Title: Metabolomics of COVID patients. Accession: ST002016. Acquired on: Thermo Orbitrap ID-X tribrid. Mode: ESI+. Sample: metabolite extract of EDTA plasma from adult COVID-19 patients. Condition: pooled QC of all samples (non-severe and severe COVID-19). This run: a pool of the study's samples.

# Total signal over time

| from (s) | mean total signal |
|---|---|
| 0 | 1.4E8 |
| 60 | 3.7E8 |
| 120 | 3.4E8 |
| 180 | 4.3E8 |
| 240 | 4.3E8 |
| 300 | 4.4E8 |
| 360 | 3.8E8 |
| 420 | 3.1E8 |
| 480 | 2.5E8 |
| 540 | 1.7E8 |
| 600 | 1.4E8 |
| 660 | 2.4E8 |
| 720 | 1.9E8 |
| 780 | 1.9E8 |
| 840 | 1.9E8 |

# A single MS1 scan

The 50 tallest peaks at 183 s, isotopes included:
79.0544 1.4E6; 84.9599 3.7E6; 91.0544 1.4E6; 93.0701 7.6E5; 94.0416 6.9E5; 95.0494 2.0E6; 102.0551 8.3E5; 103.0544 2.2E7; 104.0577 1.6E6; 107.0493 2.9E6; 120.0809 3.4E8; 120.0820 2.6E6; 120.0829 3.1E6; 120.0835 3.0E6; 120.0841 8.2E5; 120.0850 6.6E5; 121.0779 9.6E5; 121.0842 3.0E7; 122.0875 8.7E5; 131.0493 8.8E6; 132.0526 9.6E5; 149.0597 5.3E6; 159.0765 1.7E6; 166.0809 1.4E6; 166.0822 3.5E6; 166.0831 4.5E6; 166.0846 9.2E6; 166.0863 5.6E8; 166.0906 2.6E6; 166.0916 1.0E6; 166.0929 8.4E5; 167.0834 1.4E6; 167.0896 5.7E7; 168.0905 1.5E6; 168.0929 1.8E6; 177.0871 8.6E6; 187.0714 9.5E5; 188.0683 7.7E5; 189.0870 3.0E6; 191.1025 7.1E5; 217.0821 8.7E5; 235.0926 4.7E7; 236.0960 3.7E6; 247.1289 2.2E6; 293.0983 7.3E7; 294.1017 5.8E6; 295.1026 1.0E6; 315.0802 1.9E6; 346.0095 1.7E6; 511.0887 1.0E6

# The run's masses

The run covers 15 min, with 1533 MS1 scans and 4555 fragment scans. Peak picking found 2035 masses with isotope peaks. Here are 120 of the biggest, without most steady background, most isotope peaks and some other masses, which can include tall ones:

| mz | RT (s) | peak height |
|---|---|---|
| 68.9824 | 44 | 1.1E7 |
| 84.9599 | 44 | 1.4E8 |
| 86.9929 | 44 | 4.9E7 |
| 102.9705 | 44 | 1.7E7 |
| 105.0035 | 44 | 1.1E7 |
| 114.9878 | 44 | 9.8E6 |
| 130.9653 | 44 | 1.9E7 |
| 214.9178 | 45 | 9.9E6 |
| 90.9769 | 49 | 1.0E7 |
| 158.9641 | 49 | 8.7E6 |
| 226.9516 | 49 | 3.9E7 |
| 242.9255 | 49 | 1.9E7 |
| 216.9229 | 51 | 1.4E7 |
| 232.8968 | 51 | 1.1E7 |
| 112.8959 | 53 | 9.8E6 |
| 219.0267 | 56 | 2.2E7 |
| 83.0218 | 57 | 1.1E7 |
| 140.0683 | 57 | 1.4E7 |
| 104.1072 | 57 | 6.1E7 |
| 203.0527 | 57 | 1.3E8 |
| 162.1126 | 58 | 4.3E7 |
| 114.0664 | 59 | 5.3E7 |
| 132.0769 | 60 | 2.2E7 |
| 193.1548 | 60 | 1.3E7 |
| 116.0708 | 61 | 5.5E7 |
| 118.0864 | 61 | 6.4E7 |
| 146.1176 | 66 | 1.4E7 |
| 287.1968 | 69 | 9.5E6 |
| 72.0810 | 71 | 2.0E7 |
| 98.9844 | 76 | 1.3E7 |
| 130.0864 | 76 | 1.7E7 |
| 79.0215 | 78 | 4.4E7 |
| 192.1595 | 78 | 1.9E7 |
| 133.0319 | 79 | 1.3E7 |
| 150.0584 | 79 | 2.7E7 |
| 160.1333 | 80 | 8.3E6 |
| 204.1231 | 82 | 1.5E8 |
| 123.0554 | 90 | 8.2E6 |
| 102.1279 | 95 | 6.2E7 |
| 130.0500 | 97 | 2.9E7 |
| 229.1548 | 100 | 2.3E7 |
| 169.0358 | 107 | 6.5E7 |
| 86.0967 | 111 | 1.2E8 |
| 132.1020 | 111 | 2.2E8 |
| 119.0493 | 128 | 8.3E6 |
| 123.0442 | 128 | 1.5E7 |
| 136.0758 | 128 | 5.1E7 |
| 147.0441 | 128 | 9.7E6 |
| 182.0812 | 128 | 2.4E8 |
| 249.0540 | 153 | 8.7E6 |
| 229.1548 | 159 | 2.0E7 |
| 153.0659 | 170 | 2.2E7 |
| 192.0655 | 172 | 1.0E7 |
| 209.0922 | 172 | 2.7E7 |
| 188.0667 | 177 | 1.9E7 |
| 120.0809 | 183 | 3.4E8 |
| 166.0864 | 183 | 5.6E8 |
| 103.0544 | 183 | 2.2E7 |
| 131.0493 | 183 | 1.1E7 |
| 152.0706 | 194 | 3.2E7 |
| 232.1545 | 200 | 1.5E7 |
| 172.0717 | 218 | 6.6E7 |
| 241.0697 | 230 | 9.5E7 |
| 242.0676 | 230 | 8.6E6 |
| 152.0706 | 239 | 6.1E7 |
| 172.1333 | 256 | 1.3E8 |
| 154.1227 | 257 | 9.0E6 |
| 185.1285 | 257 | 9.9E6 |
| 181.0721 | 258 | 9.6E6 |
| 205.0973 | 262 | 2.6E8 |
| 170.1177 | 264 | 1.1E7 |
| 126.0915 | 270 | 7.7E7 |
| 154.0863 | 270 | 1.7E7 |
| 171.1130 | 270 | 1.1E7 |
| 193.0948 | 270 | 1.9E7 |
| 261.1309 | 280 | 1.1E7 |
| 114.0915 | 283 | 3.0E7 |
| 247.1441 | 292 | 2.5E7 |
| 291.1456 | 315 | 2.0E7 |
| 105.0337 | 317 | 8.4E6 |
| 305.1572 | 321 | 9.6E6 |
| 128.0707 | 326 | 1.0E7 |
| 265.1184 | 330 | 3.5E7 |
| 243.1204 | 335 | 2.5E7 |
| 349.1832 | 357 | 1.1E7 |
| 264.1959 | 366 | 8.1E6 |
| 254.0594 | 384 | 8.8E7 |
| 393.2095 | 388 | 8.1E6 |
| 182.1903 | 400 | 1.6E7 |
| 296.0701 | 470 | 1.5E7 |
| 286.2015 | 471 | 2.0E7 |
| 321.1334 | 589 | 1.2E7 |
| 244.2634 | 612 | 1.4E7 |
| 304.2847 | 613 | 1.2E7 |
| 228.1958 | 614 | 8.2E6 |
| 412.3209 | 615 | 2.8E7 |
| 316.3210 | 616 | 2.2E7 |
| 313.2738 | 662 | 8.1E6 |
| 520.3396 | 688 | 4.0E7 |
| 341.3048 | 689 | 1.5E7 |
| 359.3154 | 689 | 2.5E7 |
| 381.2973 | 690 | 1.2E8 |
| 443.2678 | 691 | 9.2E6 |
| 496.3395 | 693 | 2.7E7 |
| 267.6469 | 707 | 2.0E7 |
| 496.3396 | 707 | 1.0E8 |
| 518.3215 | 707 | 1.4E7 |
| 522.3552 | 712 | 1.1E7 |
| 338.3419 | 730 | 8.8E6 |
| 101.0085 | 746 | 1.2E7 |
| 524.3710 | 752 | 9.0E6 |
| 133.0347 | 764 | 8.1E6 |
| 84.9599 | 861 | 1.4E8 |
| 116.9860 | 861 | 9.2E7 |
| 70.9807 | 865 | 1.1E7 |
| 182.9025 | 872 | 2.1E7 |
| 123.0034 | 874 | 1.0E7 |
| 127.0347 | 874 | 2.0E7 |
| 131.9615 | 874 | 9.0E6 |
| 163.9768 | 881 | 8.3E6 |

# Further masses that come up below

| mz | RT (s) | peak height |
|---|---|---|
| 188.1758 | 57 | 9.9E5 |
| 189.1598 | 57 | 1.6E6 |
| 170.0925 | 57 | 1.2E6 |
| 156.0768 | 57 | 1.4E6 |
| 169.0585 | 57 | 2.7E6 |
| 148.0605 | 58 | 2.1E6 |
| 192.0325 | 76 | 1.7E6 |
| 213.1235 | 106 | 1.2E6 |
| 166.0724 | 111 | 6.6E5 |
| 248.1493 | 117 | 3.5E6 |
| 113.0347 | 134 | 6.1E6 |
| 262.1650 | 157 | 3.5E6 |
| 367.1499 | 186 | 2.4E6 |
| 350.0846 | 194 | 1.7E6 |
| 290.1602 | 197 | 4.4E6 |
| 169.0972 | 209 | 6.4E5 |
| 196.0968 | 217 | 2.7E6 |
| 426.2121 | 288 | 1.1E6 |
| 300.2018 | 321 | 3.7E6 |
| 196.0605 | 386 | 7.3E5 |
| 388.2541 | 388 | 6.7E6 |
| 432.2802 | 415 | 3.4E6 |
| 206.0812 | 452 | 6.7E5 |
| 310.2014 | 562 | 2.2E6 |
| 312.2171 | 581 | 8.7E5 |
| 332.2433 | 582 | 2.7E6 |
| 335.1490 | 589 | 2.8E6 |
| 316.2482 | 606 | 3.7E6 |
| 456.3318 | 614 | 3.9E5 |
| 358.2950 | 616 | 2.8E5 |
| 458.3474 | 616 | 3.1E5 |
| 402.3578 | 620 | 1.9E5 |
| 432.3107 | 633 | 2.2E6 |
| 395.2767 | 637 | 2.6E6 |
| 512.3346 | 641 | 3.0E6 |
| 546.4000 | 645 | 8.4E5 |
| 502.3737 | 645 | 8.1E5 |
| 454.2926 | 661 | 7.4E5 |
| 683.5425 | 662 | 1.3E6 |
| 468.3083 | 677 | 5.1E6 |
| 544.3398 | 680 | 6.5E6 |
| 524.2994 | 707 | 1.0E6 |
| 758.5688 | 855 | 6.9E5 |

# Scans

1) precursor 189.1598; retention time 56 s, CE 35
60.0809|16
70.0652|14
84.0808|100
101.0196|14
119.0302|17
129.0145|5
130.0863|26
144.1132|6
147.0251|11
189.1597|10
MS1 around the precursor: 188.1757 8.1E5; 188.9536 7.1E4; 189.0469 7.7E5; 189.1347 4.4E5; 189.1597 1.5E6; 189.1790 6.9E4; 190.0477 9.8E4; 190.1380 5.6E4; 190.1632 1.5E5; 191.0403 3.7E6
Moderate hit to Nepsilon,nepsilon,nepsilon-trimethyllysine, C[N+](C)(C)CCCCC(N)C(=O)[O-]; C9H20N2O2 as [M+H]+. The formula is firmer than the structure.
Peak assignments:
  m/z 60.0809 C3H10N+
  m/z 84.0808 C5H10N+
  m/z 130.0863 C6H12NO2+
  m/z 189.1597 C9H21N2O2+ (precursor)

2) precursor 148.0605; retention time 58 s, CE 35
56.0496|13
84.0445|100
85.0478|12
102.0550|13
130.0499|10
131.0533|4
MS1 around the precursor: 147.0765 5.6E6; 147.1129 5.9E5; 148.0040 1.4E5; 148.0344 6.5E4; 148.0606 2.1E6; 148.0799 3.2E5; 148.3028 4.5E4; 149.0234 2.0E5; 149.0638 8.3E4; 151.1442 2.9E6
[M+H]+ of glutamic acid (C5H9NO4); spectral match. NC(CCC(=O)O)C(=O)O.
Peak assignments:
  m/z 56.0496 C3H6N+
  m/z 84.0445 C4H6NO+
  m/z 102.0550 C4H8NO2+
  m/z 130.0499 C5H8NO3+

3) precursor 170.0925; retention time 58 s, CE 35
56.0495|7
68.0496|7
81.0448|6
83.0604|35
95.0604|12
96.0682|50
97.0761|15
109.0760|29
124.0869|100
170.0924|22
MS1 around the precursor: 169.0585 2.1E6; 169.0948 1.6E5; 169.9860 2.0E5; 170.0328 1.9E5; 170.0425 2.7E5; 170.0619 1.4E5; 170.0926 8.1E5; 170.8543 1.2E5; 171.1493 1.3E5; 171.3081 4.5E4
[M+H]+ of C7H11N3O2, probably 1-Methyl-L-histidine, Cn1cnc(CC(N)C(=O)O)c1. (p = 0.88).
Peak assignments:
  m/z 56.0495 C3H6N+
  m/z 68.0496 C4H6N+
  m/z 81.0448 C4H5N2+ (piece *c1cn(C)cn1)
  m/z 83.0604 C4H7N2+ (piece *c1cn(C)cn1)
  m/z 95.0604 C5H7N2+ (piece *Cc1cn(C)cn1)
  m/z 97.0761 C5H9N2+ (piece *Cc1cn(C)cn1)
  m/z 109.0760 C6H9N2+
  m/z 124.0869 C6H10N3+
  m/z 170.0924 C7H12N3O2+ (precursor)
Chance of each structure for C7H11N3O2 [M+H]+:
  1-Methyl-L-histidine, Cn1cnc(CC(N)C(=O)O)c1 (88%)
  other (12%)

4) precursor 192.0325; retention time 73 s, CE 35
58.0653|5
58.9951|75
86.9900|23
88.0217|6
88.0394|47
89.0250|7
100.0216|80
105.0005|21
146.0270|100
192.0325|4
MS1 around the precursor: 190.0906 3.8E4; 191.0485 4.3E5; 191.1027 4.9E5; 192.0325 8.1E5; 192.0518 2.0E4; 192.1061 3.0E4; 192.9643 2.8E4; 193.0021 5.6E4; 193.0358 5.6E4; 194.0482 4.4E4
Tentatively 2-methyl-1,3-thiazolidine-2,4-dicarboxylic acid, CC1(C(=O)O)NC(C(=O)O)CS1 (C6H9NO4S, [M+H]+). (p = 0.61).
Peak assignments:
  m/z 58.0653 C3H8N+
  m/z 58.9951 C2H3S+
  m/z 86.9900 C3H3OS+
  m/z 88.0217 C3H6NS+
  m/z 88.0394 C3H6NO2+
  m/z 100.0216 C4H6NS+
  m/z 105.0005 C3H5O2S+
  m/z 146.0270 C5H8NO2S+
  m/z 192.0325 C6H10NO4S+ (precursor)
Chance of each structure for C6H9NO4S [M+H]+:
  2-methyl-1,3-thiazolidine-2,4-dicarboxylic acid, CC1(C(=O)O)NC(C(=O)O)CS1 (61%)
  2-(carboxymethyl)-1,3-thiazolidine-4-carboxylic acid, O=C(O)CC1NC(C(=O)O)CS1 (6%)
  thiomorpholine-3,5-dicarboxylic acid, O=C(O)C1CSCC(C(=O)O)N1 (6%)
  thiomorpholine-2,5-dicarboxylic acid, O=C(O)C1CSC(C(=O)O)CN1 (5%)
  2-methyl-1,3-thiazolidine-2,5-dicarboxylic acid, CC1(C(=O)O)NCC(C(=O)O)S1 (4%)
  other (18%)

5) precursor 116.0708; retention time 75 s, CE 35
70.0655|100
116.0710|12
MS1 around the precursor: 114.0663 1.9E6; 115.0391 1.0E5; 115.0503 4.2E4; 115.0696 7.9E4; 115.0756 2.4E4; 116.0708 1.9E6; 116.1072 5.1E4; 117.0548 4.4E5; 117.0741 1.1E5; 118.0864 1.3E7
Proline, O=C(O)C1CCCN1; C5H9NO2, [M+H]+. No standard was run. (p = 0.90). Likely class: Carboxylic acids and derivatives. A better scan would help confirm this.
Peak assignments:
  m/z 70.0655 C4H8N+ pyrrolinium (proline/pyrrolidine immonium)
  m/z 116.0710 C5H10NO2+ (precursor)
Chance of each structure for C5H9NO2 [M+H]+:
  Proline, O=C(O)C1CCCN1 (90%)
  other (10%)

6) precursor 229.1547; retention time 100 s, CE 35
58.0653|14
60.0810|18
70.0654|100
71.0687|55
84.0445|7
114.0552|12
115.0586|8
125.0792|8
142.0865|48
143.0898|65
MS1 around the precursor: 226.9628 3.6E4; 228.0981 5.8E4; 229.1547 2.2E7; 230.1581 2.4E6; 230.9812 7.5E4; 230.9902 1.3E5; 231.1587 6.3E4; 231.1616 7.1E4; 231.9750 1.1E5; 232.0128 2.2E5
[M]+ of C11H21N2O3, probably Tmap, CC(C(=O)N1CCCC1C(=O)[O-])[N+](C)(C)C. (p = 0.77).
Peak assignments:
  m/z 58.0653 C3H8N+
  m/z 60.0810 C3H10N+ protonated trimethylamine
  m/z 70.0654 C4H8N+ pyrrolinium (proline/pyrrolidine immonium)
  m/z 84.0445 C4H6NO+
  m/z 114.0552 C5H8NO2+
  m/z 142.0865 C7H12NO2+
Chance of each structure for C11H20N2O3 [M]+:
  Tmap, CC(C(=O)N1CCCC1C(=O)[O-])[N+](C)(C)C (77%)
  other (23%)

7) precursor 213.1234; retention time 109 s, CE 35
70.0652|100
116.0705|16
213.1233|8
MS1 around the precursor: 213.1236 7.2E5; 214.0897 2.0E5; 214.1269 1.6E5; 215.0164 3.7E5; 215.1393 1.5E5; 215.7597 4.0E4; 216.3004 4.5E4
Tentatively Pro-Pro, O=C(O)C1CCCN1C(=O)C1CCCN1 or a related isomer (C10H16N2O3, [M+H]+). (p = 0.61).
Peak assignments:
  m/z 70.0652 C4H8N+
  m/z 116.0705 C5H10NO2+
  m/z 213.1233 C10H17N2O3+ (precursor)

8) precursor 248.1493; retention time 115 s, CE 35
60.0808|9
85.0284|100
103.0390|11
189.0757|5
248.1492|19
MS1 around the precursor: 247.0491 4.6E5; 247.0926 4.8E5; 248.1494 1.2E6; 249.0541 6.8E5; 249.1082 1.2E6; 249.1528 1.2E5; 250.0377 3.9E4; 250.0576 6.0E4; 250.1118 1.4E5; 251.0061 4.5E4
C11H21NO5, seen as [M+H]+: CAR 4:0;O. The places of the oxygens and of any double bond are not determined.
Peak assignments:
  m/z 60.0808 C3H10N+
  m/z 85.0284 C4H5O2+
  m/z 103.0390 C4H7O3+
  m/z 189.0757 C8H13O5+
  m/z 248.1492 C11H22NO5+ (precursor)

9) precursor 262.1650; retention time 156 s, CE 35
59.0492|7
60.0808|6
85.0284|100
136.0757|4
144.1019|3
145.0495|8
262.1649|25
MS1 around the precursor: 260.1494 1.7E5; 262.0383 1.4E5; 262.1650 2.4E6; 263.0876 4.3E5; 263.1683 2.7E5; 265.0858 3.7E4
Lipid: CAR 5:0;O (C12H23NO5, [M+H]+).
Peak assignments:
  m/z 59.0492 C3H7O+
  m/z 60.0808 C3H10N+
  m/z 85.0284 C4H5O2+
  m/z 136.0757 C8H10NO+
  m/z 145.0495 C6H9O4+
  m/z 262.1649 C12H24NO5+ (precursor)

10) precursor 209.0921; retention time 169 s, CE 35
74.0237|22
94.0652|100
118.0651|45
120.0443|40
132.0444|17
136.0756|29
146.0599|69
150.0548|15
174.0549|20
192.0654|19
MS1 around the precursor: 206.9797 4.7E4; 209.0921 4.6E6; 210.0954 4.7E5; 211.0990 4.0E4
Level 2: Kynurenine | C10H12N2O3 | [M+H]+ | Nc1ccccc1C(=O)CC(N)C(=O)O.
Peak assignments:
  m/z 74.0237 C2H4NO2+
  m/z 94.0652 C6H8N+ (piece *c1ccccc1N)
  m/z 118.0651 C8H8N+
  m/z 120.0443 C7H6NO+ (piece *C(=O)c1ccccc1N)
  m/z 132.0444 C8H6NO+
  m/z 136.0756 C8H10NO+ (piece *CC(=O)c1ccccc1N)
  m/z 146.0599 C9H8NO+
  m/z 150.0548 C8H8NO2+
  m/z 174.0549 C10H8NO2+
  m/z 192.0654 C10H10NO3+

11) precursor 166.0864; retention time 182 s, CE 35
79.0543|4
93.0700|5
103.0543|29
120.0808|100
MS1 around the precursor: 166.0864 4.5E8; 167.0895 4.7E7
Neutral formula C9H11NO2 ([M+H]+); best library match Phenylalanine, SMILES NC(Cc1ccccc1)C(=O)O.
Peak assignments:
  m/z 79.0543 C6H7+ (piece *c1ccccc1)
  m/z 93.0700 C7H9+ (piece *Cc1ccccc1)
  m/z 103.0543 C8H7+
  m/z 120.0808 C8H10N+ phenylalanine immonium

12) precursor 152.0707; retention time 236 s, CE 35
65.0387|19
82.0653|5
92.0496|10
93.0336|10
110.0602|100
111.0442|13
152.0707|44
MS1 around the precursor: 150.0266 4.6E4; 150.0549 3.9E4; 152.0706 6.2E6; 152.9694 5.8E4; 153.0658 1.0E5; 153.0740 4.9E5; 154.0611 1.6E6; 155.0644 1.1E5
Acetaminophen, CC(=O)Nc1ccc(O)cc1; C8H9NO2, [M+H]+. No standard was run. (p = 0.91).
Peak assignments:
  m/z 65.0387 C5H5+
  m/z 82.0653 C5H8N+
  m/z 92.0496 C6H6N+
  m/z 93.0336 C6H5O+ (piece *c1ccc(O)cc1)
  m/z 110.0602 C6H8NO+
  m/z 111.0442 C6H7O2+
  m/z 152.0707 C8H10NO2+ (precursor)
Chance of each structure for C8H9NO2 [M+H]+:
  Acetaminophen, CC(=O)Nc1ccc(O)cc1 (91%)
  other (9%)

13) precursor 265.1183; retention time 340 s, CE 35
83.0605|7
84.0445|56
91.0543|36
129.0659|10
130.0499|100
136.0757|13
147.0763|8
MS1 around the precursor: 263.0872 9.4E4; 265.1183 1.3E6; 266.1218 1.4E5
Neutral formula C13H16N2O4 ([M+H]+); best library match Phenylacetylglutamine, SMILES NC(=O)CCC(NC(=O)Cc1ccccc1)C(=O)O.
Peak assignments:
  m/z 83.0605 C4H7N2+
  m/z 84.0445 C4H6NO+
  m/z 91.0543 C7H7+ benzyl/tropylium
  m/z 129.0659 C5H9N2O2+
  m/z 130.0499 C5H8NO3+ (piece *C(CCC(N)=O)C(=O)O)
  m/z 136.0757 C8H10NO+ (piece *NC(=O)Cc1ccccc1)
  m/z 147.0763 C5H11N2O3+ (piece *NC(CCC(N)=O)C(=O)O)

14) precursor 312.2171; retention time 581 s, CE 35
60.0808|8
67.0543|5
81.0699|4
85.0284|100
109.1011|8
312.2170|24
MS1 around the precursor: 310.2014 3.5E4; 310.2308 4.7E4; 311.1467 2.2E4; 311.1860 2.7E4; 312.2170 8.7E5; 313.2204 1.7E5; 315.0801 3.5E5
Lipid: CAR 10:2 (C17H29NO4, [M+H]+).
Peak assignments:
  m/z 60.0808 C3H10N+
  m/z 67.0543 C5H7+
  m/z 81.0699 C6H9+
  m/z 85.0284 C4H5O2+
  m/z 109.1011 C8H13+
  m/z 312.2170 C17H30NO4+ (precursor)

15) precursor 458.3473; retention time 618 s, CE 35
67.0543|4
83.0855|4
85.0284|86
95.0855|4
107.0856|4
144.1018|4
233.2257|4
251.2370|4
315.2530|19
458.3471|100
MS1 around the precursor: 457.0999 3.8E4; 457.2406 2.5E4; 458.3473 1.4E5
CAR 18:1;O2, C25H47NO6, [M+H]+; acylcarnitine by its class-specific fragments.
Peak assignments:
  m/z 67.0543 C5H7+
  m/z 83.0855 C6H11+
  m/z 85.0284 C4H5O2+
  m/z 95.0855 C7H11+
  m/z 107.0856 C8H11+
  m/z 144.1018 C7H14NO2+
  m/z 233.2257 C17H29+
  m/z 251.2370 C17H31O+
  m/z 315.2530 C18H35O4+
  m/z 458.3471 C25H48NO6+ (precursor)

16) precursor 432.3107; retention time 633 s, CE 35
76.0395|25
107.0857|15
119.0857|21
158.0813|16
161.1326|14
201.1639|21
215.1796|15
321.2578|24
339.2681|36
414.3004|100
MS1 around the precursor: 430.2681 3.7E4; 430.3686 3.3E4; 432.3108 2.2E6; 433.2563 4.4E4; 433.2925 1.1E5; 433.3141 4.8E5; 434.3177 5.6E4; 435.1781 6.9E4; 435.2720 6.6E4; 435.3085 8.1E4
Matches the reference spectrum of Glycoursodeoxycholic acid. Formula C26H43NO5, ion [M+H-H2O]+, structure CC(CCC(=O)NCC(=O)O)C1CCC2C3C(O)CC4CC(O)CCC4(C)C3CCC12C.
Peak assignments:
  m/z 76.0395 C2H6NO2+
  m/z 107.0857 C8H11+
  m/z 119.0857 C9H11+
  m/z 158.0813 C7H12NO3+ (piece *C(C)CCC(=O)NCC(=O)O)
  m/z 161.1326 C12H17+
  m/z 201.1639 C15H21+
  m/z 215.1796 C16H23+
  m/z 321.2578 C24H33+
  m/z 339.2681 C24H35O+
  m/z 414.3004 C26H40NO3+

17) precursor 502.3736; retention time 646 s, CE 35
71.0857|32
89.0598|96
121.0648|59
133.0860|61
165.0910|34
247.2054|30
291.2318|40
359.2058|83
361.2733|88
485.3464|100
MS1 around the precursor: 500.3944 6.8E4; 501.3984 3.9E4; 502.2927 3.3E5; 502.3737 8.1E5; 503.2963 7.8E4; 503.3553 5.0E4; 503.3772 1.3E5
Tentatively CCCCCCCCCc1ccc(OCCOCCOCCOCCOCCOCCO)cc1 (C27H48O7, [M+NH4]+). (p = 0.55).
Peak assignments:
  m/z 71.0857 C5H11+
  m/z 121.0648 C8H9O+
  m/z 165.0910 C10H13O2+
  m/z 247.2054 C17H27O+
  m/z 359.2058 C18H31O7+
  m/z 485.3464 C27H49O7+
Chance of each structure for C27H48O7 [M+NH4]+:
  CCCCCCCCCc1ccc(OCCOCCOCCOCCOCCOCCO)cc1 (55%)
  CCCCCCC(C)(C)c1ccc(OCCOCCOCCOCCOCCOCCO)cc1 (5%)
  other (40%)

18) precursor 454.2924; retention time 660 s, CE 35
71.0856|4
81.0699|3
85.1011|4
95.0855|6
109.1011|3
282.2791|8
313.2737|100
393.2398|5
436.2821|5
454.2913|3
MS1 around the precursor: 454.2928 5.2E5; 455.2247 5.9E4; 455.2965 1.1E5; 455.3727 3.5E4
LPE 16:0, C21H44NO7P, [M+H]+; lysophosphatidylethanolamine by its class-specific fragments.
Peak assignments:
  m/z 71.0856 C5H11+
  m/z 95.0855 C7H11+
  m/z 282.2791 C18H36NO+
  m/z 313.2737 C19H37O3+
  m/z 393.2398 C19H38O6P+
  m/z 436.2821 C21H43NO6P+
  m/z 454.2913 C21H45NO7P+ (precursor)

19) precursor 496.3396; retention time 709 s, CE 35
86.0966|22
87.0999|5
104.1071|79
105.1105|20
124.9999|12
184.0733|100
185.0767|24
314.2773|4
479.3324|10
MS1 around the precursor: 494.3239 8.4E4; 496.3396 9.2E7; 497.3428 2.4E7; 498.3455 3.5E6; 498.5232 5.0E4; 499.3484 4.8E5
lysophosphatidylcholine; LPC 16:0; C24H50NO7P; [M+H]+.
Peak assignments:
  m/z 86.0966 C5H12N+
  m/z 104.1071 C5H14NO+
  m/z 124.9999 C2H6O4P+
  m/z 184.0733 C5H15NO4P+

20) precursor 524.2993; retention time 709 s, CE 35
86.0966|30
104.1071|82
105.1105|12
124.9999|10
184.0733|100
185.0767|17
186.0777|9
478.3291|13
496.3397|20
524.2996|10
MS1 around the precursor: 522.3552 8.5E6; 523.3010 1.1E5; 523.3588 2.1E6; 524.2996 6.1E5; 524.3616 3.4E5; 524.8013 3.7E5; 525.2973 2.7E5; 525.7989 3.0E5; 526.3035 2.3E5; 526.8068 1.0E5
A weak lead: PC 16:1;O, C24H46NO9P, [M+H]+. (p = 0.71) The spectrum may be mixed.
Peak assignments:
  m/z 86.0966 C5H12N+
  m/z 104.1071 C5H14NO+
  m/z 124.9999 C2H6O4P+
  m/z 184.0733 C5H15NO4P+
  m/z 524.2996 C24H47NO9P+ (precursor)

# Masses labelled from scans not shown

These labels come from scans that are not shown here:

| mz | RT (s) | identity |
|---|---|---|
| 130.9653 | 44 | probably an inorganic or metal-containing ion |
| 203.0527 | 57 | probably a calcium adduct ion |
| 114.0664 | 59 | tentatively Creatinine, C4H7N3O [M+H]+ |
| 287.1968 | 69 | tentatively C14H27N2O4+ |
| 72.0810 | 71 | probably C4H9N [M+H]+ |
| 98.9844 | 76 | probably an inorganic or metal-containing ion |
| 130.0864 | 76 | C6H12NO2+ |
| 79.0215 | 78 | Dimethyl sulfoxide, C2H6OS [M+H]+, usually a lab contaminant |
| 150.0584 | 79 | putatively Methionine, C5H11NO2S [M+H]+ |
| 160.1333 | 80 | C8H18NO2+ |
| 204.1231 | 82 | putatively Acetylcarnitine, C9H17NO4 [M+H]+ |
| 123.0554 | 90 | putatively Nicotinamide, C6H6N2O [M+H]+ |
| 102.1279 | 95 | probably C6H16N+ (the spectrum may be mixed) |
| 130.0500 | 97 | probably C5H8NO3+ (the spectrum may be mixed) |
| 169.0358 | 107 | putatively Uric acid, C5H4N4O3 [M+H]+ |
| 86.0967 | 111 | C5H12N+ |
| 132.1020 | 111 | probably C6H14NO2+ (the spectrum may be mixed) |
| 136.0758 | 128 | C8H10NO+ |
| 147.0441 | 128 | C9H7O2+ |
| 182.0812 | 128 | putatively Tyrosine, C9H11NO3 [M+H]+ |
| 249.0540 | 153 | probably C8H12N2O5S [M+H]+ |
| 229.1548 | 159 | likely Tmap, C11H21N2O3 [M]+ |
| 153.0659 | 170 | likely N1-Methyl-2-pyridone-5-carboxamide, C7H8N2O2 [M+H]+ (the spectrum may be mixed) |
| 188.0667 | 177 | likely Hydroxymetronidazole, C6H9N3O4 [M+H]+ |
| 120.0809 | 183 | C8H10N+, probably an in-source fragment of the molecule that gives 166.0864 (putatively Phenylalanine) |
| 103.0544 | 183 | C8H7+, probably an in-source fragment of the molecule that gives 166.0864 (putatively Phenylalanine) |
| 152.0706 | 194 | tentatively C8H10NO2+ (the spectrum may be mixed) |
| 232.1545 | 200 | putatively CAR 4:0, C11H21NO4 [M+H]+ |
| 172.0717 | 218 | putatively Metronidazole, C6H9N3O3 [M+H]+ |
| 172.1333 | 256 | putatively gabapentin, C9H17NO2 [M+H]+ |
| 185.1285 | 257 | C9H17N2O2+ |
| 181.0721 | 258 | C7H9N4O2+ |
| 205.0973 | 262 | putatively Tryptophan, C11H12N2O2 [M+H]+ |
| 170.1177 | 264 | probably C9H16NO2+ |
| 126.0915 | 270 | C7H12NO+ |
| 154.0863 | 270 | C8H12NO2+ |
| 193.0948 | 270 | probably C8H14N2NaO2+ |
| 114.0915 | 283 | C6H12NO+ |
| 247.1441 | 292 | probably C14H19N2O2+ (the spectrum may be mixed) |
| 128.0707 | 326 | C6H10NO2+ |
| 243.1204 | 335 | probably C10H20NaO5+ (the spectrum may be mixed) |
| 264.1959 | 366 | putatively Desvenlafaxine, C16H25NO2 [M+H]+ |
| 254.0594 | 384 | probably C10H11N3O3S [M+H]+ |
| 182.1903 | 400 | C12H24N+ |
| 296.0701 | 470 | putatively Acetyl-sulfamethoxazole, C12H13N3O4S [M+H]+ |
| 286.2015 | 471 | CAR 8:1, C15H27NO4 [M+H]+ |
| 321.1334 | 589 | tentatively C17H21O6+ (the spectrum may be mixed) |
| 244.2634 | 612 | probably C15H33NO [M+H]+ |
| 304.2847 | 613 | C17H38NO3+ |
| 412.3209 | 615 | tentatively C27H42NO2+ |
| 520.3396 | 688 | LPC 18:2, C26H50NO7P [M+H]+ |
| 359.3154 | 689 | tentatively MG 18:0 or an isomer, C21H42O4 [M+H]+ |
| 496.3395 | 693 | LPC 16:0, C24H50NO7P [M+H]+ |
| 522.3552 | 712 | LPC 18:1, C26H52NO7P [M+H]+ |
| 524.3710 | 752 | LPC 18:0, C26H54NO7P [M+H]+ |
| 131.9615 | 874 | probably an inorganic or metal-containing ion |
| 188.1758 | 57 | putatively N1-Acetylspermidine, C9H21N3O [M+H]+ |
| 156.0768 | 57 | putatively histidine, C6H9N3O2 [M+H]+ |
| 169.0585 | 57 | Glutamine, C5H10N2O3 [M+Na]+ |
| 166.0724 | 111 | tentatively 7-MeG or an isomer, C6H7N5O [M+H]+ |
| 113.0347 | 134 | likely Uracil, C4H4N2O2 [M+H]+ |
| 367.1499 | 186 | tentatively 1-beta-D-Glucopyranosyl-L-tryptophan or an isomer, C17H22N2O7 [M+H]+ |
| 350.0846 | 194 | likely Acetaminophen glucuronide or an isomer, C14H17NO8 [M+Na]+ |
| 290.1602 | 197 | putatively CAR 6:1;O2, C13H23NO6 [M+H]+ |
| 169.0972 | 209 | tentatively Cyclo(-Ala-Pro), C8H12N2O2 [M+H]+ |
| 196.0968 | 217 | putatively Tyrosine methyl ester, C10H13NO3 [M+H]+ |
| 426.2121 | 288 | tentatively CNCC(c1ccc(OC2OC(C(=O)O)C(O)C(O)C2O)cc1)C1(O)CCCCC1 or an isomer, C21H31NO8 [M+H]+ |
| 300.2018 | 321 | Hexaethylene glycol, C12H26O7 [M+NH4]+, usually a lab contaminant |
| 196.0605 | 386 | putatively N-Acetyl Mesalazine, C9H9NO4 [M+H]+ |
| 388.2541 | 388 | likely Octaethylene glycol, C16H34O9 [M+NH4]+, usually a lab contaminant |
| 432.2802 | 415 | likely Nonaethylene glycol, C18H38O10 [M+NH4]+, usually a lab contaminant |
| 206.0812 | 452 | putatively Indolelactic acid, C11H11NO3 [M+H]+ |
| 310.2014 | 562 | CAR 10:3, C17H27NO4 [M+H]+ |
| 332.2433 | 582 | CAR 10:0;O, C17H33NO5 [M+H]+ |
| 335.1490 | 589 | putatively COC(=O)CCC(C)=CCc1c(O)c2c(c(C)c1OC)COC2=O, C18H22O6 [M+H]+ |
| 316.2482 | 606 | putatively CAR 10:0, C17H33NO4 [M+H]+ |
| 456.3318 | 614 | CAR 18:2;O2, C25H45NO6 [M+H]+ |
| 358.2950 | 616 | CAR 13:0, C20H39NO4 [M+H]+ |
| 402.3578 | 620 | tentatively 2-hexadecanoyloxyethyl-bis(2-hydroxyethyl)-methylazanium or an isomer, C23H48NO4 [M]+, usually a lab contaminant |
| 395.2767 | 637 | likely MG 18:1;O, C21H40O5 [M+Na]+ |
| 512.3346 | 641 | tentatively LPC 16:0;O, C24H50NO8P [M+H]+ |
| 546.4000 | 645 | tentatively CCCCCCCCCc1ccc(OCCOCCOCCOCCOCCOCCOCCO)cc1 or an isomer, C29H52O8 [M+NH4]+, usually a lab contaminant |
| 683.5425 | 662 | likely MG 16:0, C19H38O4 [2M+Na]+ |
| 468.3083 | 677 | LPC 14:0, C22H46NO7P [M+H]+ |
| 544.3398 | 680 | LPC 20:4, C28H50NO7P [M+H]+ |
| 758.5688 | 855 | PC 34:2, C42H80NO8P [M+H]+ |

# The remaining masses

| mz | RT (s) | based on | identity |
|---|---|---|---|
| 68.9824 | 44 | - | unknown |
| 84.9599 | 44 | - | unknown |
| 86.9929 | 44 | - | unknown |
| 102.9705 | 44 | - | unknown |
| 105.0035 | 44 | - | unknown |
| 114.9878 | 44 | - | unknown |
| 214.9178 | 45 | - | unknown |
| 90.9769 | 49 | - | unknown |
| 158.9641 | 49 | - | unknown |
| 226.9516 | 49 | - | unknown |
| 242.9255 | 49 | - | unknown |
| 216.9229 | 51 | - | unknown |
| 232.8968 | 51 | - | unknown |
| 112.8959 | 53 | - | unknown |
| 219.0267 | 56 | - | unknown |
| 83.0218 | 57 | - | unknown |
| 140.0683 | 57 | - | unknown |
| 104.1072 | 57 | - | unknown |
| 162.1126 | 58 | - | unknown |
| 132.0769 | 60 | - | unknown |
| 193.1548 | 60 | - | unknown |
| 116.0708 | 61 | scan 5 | likely Proline, C5H9NO2 [M+H]+ |
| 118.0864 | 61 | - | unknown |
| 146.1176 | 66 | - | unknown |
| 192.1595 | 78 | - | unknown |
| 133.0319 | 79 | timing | probably [M+H-NH3]+ of the molecule that gives 150.0584 (putatively Methionine) |
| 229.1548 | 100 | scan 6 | likely Tmap, C11H21N2O3 [M]+ |
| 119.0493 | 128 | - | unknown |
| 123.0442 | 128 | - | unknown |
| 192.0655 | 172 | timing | probably [M+H-NH3]+ of the molecule that gives 209.0922 (putatively Kynurenine) |
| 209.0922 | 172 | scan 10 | putatively Kynurenine, C10H12N2O3 [M+H]+ |
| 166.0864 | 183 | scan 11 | putatively Phenylalanine, C9H11NO2 [M+H]+ |
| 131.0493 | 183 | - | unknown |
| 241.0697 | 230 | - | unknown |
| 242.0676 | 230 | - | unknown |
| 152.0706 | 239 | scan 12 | Acetaminophen, C8H9NO2 [M+H]+ |
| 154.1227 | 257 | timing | probably [M+H-H2O]+ of the molecule that gives 172.1333 (putatively gabapentin) |
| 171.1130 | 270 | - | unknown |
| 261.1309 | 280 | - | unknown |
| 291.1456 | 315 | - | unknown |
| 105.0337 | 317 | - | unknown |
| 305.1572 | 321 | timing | probably [M+Na]+ of the molecule that gives 300.2018 (Hexaethylene glycol), usually a lab contaminant |
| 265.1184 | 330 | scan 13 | putatively Phenylacetylglutamine, C13H16N2O4 [M+H]+ |
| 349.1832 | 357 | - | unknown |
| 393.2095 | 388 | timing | probably [M+Na]+ of the molecule that gives 388.2541 (likely Octaethylene glycol), usually a lab contaminant |
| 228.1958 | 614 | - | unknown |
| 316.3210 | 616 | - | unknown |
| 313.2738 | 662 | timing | probably [M+H-H2O]+ of the molecule that gives 683.5425 (likely MG 16:0) |
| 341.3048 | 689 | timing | probably [M+H-H2O]+ of the molecule that gives 359.3154 (tentatively MG 18:0 or an isomer) |
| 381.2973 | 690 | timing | probably [M+Na]+ of the molecule that gives 359.3154 (tentatively MG 18:0 or an isomer) |
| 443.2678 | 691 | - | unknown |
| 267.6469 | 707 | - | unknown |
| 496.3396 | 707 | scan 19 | LPC 16:0, C24H50NO7P [M+H]+ |
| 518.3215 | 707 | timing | probably [M+Na]+ of the molecule that gives 496.3396 (LPC 16:0) |
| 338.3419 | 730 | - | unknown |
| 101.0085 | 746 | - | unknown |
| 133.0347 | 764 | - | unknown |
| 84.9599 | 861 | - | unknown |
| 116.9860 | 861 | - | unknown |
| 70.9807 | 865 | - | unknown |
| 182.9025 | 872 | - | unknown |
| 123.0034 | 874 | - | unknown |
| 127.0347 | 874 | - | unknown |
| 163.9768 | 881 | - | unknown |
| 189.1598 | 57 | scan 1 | tentatively Nepsilon,nepsilon,nepsilon-trimethyllysine or an isomer, C9H20N2O2 [M+H]+ |
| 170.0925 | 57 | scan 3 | likely 1-Methyl-L-histidine, C7H11N3O2 [M+H]+ |
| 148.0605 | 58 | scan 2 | putatively glutamic acid, C5H9NO4 [M+H]+ |
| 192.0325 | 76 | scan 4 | tentatively 2-methyl-1,3-thiazolidine-2,4-dicarboxylic acid, C6H9NO4S [M+H]+ |
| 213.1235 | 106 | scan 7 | tentatively Pro-Pro or an isomer, C10H16N2O3 [M+H]+ |
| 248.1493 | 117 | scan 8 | putatively CAR 4:0;O, C11H21NO5 [M+H]+ |
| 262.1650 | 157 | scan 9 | CAR 5:0;O, C12H23NO5 [M+H]+ |
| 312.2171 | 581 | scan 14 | CAR 10:2, C17H29NO4 [M+H]+ |
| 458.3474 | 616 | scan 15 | CAR 18:1;O2, C25H47NO6 [M+H]+ |
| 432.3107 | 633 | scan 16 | putatively Glycoursodeoxycholic acid, C26H43NO5 [M+H-H2O]+ |
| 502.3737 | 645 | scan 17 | tentatively CCCCCCCCCc1ccc(OCCOCCOCCOCCOCCOCCO)cc1, C27H48O7 [M+NH4]+, usually a lab contaminant |
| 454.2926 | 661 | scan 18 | LPE 16:0, C21H44NO7P [M+H]+ |
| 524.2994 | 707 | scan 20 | tentatively PC 16:1;O, C24H46NO9P [M+H]+ (the spectrum may be mixed) |

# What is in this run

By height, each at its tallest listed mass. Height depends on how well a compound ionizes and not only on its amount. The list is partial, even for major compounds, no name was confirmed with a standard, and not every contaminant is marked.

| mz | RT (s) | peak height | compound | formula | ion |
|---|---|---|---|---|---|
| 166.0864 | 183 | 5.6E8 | putatively Phenylalanine | C9H11NO2 | [M+H]+ |
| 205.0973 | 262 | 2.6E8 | putatively Tryptophan | C11H12N2O2 | [M+H]+ |
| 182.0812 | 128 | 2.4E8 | putatively Tyrosine | C9H11NO3 | [M+H]+ |
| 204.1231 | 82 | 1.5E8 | putatively Acetylcarnitine | C9H17NO4 | [M+H]+ |
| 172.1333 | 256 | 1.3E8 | putatively gabapentin | C9H17NO2 | [M+H]+ |
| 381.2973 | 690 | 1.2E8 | tentatively MG 18:0 or an isomer | C21H42O4 | probably [M+Na]+ |
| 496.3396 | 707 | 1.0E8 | LPC 16:0 | C24H50NO7P | [M+H]+ |
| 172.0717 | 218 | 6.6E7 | putatively Metronidazole | C6H9N3O3 | [M+H]+ |
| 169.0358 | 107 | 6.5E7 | putatively Uric acid | C5H4N4O3 | [M+H]+ |
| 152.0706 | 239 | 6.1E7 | Acetaminophen | C8H9NO2 | [M+H]+ |
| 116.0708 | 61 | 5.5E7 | likely Proline | C5H9NO2 | [M+H]+ |
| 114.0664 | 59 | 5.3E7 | tentatively Creatinine | C4H7N3O | [M+H]+ |
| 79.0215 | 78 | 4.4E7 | Dimethyl sulfoxide, usually a lab contaminant | C2H6OS | [M+H]+ |
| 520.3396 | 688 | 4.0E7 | LPC 18:2 | C26H50NO7P | [M+H]+ |
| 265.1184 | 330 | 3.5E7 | putatively Phenylacetylglutamine | C13H16N2O4 | [M+H]+ |
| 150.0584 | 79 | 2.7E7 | putatively Methionine | C5H11NO2S | [M+H]+ |
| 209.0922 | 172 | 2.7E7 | putatively Kynurenine | C10H12N2O3 | [M+H]+ |
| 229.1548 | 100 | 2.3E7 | likely Tmap | C11H21N2O3 | [M]+ |
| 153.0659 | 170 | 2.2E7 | likely N1-Methyl-2-pyridone-5-carboxamide (the spectrum may be mixed) | C7H8N2O2 | [M+H]+ |
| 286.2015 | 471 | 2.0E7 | CAR 8:1 | C15H27NO4 | [M+H]+ |
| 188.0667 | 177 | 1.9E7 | likely Hydroxymetronidazole | C6H9N3O4 | [M+H]+ |
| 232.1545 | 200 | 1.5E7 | putatively CAR 4:0 | C11H21NO4 | [M+H]+ |
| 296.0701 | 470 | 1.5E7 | putatively Acetyl-sulfamethoxazole | C12H13N3O4S | [M+H]+ |
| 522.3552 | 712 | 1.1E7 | LPC 18:1 | C26H52NO7P | [M+H]+ |
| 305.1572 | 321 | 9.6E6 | Hexaethylene glycol, usually a lab contaminant | C12H26O7 | probably [M+Na]+ |
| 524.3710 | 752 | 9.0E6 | LPC 18:0 | C26H54NO7P | [M+H]+ |
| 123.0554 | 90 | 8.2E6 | putatively Nicotinamide | C6H6N2O | [M+H]+ |
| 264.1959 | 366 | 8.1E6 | putatively Desvenlafaxine | C16H25NO2 | [M+H]+ |
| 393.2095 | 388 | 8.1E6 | likely Octaethylene glycol, usually a lab contaminant | C16H34O9 | probably [M+Na]+ |
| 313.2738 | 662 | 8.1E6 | likely MG 16:0 | C19H38O4 | probably [M+H-H2O]+ |
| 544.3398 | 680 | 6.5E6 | LPC 20:4 | C28H50NO7P | [M+H]+ |
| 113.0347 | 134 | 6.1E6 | likely Uracil | C4H4N2O2 | [M+H]+ |
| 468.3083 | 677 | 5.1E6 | LPC 14:0 | C22H46NO7P | [M+H]+ |
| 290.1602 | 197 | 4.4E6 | putatively CAR 6:1;O2 | C13H23NO6 | [M+H]+ |
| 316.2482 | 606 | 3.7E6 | putatively CAR 10:0 | C17H33NO4 | [M+H]+ |
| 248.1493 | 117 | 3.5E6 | putatively CAR 4:0;O | C11H21NO5 | [M+H]+ |
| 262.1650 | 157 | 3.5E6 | CAR 5:0;O | C12H23NO5 | [M+H]+ |
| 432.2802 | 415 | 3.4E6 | likely Nonaethylene glycol, usually a lab contaminant | C18H38O10 | [M+NH4]+ |
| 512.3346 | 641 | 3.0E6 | tentatively LPC 16:0;O | C24H50NO8P | [M+H]+ |
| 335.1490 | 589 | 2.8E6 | putatively COC(=O)CCC(C)=CCc1c(O)c2c(c(C)c1OC)COC2=O | C18H22O6 | [M+H]+ |
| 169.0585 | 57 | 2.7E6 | Glutamine | C5H10N2O3 | [M+Na]+ |
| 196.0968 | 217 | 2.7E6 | putatively Tyrosine methyl ester | C10H13NO3 | [M+H]+ |
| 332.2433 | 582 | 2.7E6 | CAR 10:0;O | C17H33NO5 | [M+H]+ |
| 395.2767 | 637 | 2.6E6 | likely MG 18:1;O | C21H40O5 | [M+Na]+ |
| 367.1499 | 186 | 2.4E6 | tentatively 1-beta-D-Glucopyranosyl-L-tryptophan or an isomer | C17H22N2O7 | [M+H]+ |
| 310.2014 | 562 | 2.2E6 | CAR 10:3 | C17H27NO4 | [M+H]+ |
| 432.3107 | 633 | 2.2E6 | putatively Glycoursodeoxycholic acid | C26H43NO5 | [M+H-H2O]+ |
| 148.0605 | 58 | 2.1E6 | putatively glutamic acid | C5H9NO4 | [M+H]+ |
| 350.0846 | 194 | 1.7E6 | likely Acetaminophen glucuronide or an isomer | C14H17NO8 | [M+Na]+ |
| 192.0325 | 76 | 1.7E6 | tentatively 2-methyl-1,3-thiazolidine-2,4-dicarboxylic acid | C6H9NO4S | [M+H]+ |
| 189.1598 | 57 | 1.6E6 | tentatively Nepsilon,nepsilon,nepsilon-trimethyllysine or an isomer | C9H20N2O2 | [M+H]+ |
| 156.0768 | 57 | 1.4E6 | putatively histidine | C6H9N3O2 | [M+H]+ |
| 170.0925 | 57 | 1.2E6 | likely 1-Methyl-L-histidine | C7H11N3O2 | [M+H]+ |
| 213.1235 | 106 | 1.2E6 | tentatively Pro-Pro or an isomer | C10H16N2O3 | [M+H]+ |
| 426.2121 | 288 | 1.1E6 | tentatively CNCC(c1ccc(OC2OC(C(=O)O)C(O)C(O)C2O)cc1)C1(O)CCCCC1 or an isomer | C21H31NO8 | [M+H]+ |
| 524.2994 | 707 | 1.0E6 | tentatively PC 16:1;O (the spectrum may be mixed) | C24H46NO9P | [M+H]+ |
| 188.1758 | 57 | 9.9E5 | putatively N1-Acetylspermidine | C9H21N3O | [M+H]+ |
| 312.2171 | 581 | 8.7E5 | CAR 10:2 | C17H29NO4 | [M+H]+ |
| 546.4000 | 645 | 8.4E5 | tentatively CCCCCCCCCc1ccc(OCCOCCOCCOCCOCCOCCOCCO)cc1 or an isomer, usually a lab contaminant | C29H52O8 | [M+NH4]+ |
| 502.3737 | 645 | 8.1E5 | tentatively CCCCCCCCCc1ccc(OCCOCCOCCOCCOCCOCCO)cc1, usually a lab contaminant | C27H48O7 | [M+NH4]+ |
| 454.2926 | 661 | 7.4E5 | LPE 16:0 | C21H44NO7P | [M+H]+ |
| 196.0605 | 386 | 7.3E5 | putatively N-Acetyl Mesalazine | C9H9NO4 | [M+H]+ |
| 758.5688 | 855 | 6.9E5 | PC 34:2 | C42H80NO8P | [M+H]+ |
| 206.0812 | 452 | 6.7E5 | putatively Indolelactic acid | C11H11NO3 | [M+H]+ |
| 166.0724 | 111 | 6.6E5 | tentatively 7-MeG or an isomer | C6H7N5O | [M+H]+ |
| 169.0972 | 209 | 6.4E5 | tentatively Cyclo(-Ala-Pro) | C8H12N2O2 | [M+H]+ |
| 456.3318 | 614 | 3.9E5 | CAR 18:2;O2 | C25H45NO6 | [M+H]+ |
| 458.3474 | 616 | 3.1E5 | CAR 18:1;O2 | C25H47NO6 | [M+H]+ |
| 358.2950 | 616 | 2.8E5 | CAR 13:0 | C20H39NO4 | [M+H]+ |
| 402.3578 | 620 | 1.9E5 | tentatively 2-hexadecanoyloxyethyl-bis(2-hydroxyethyl)-methylazanium or an isomer, usually a lab contaminant | C23H48NO4 | [M]+ |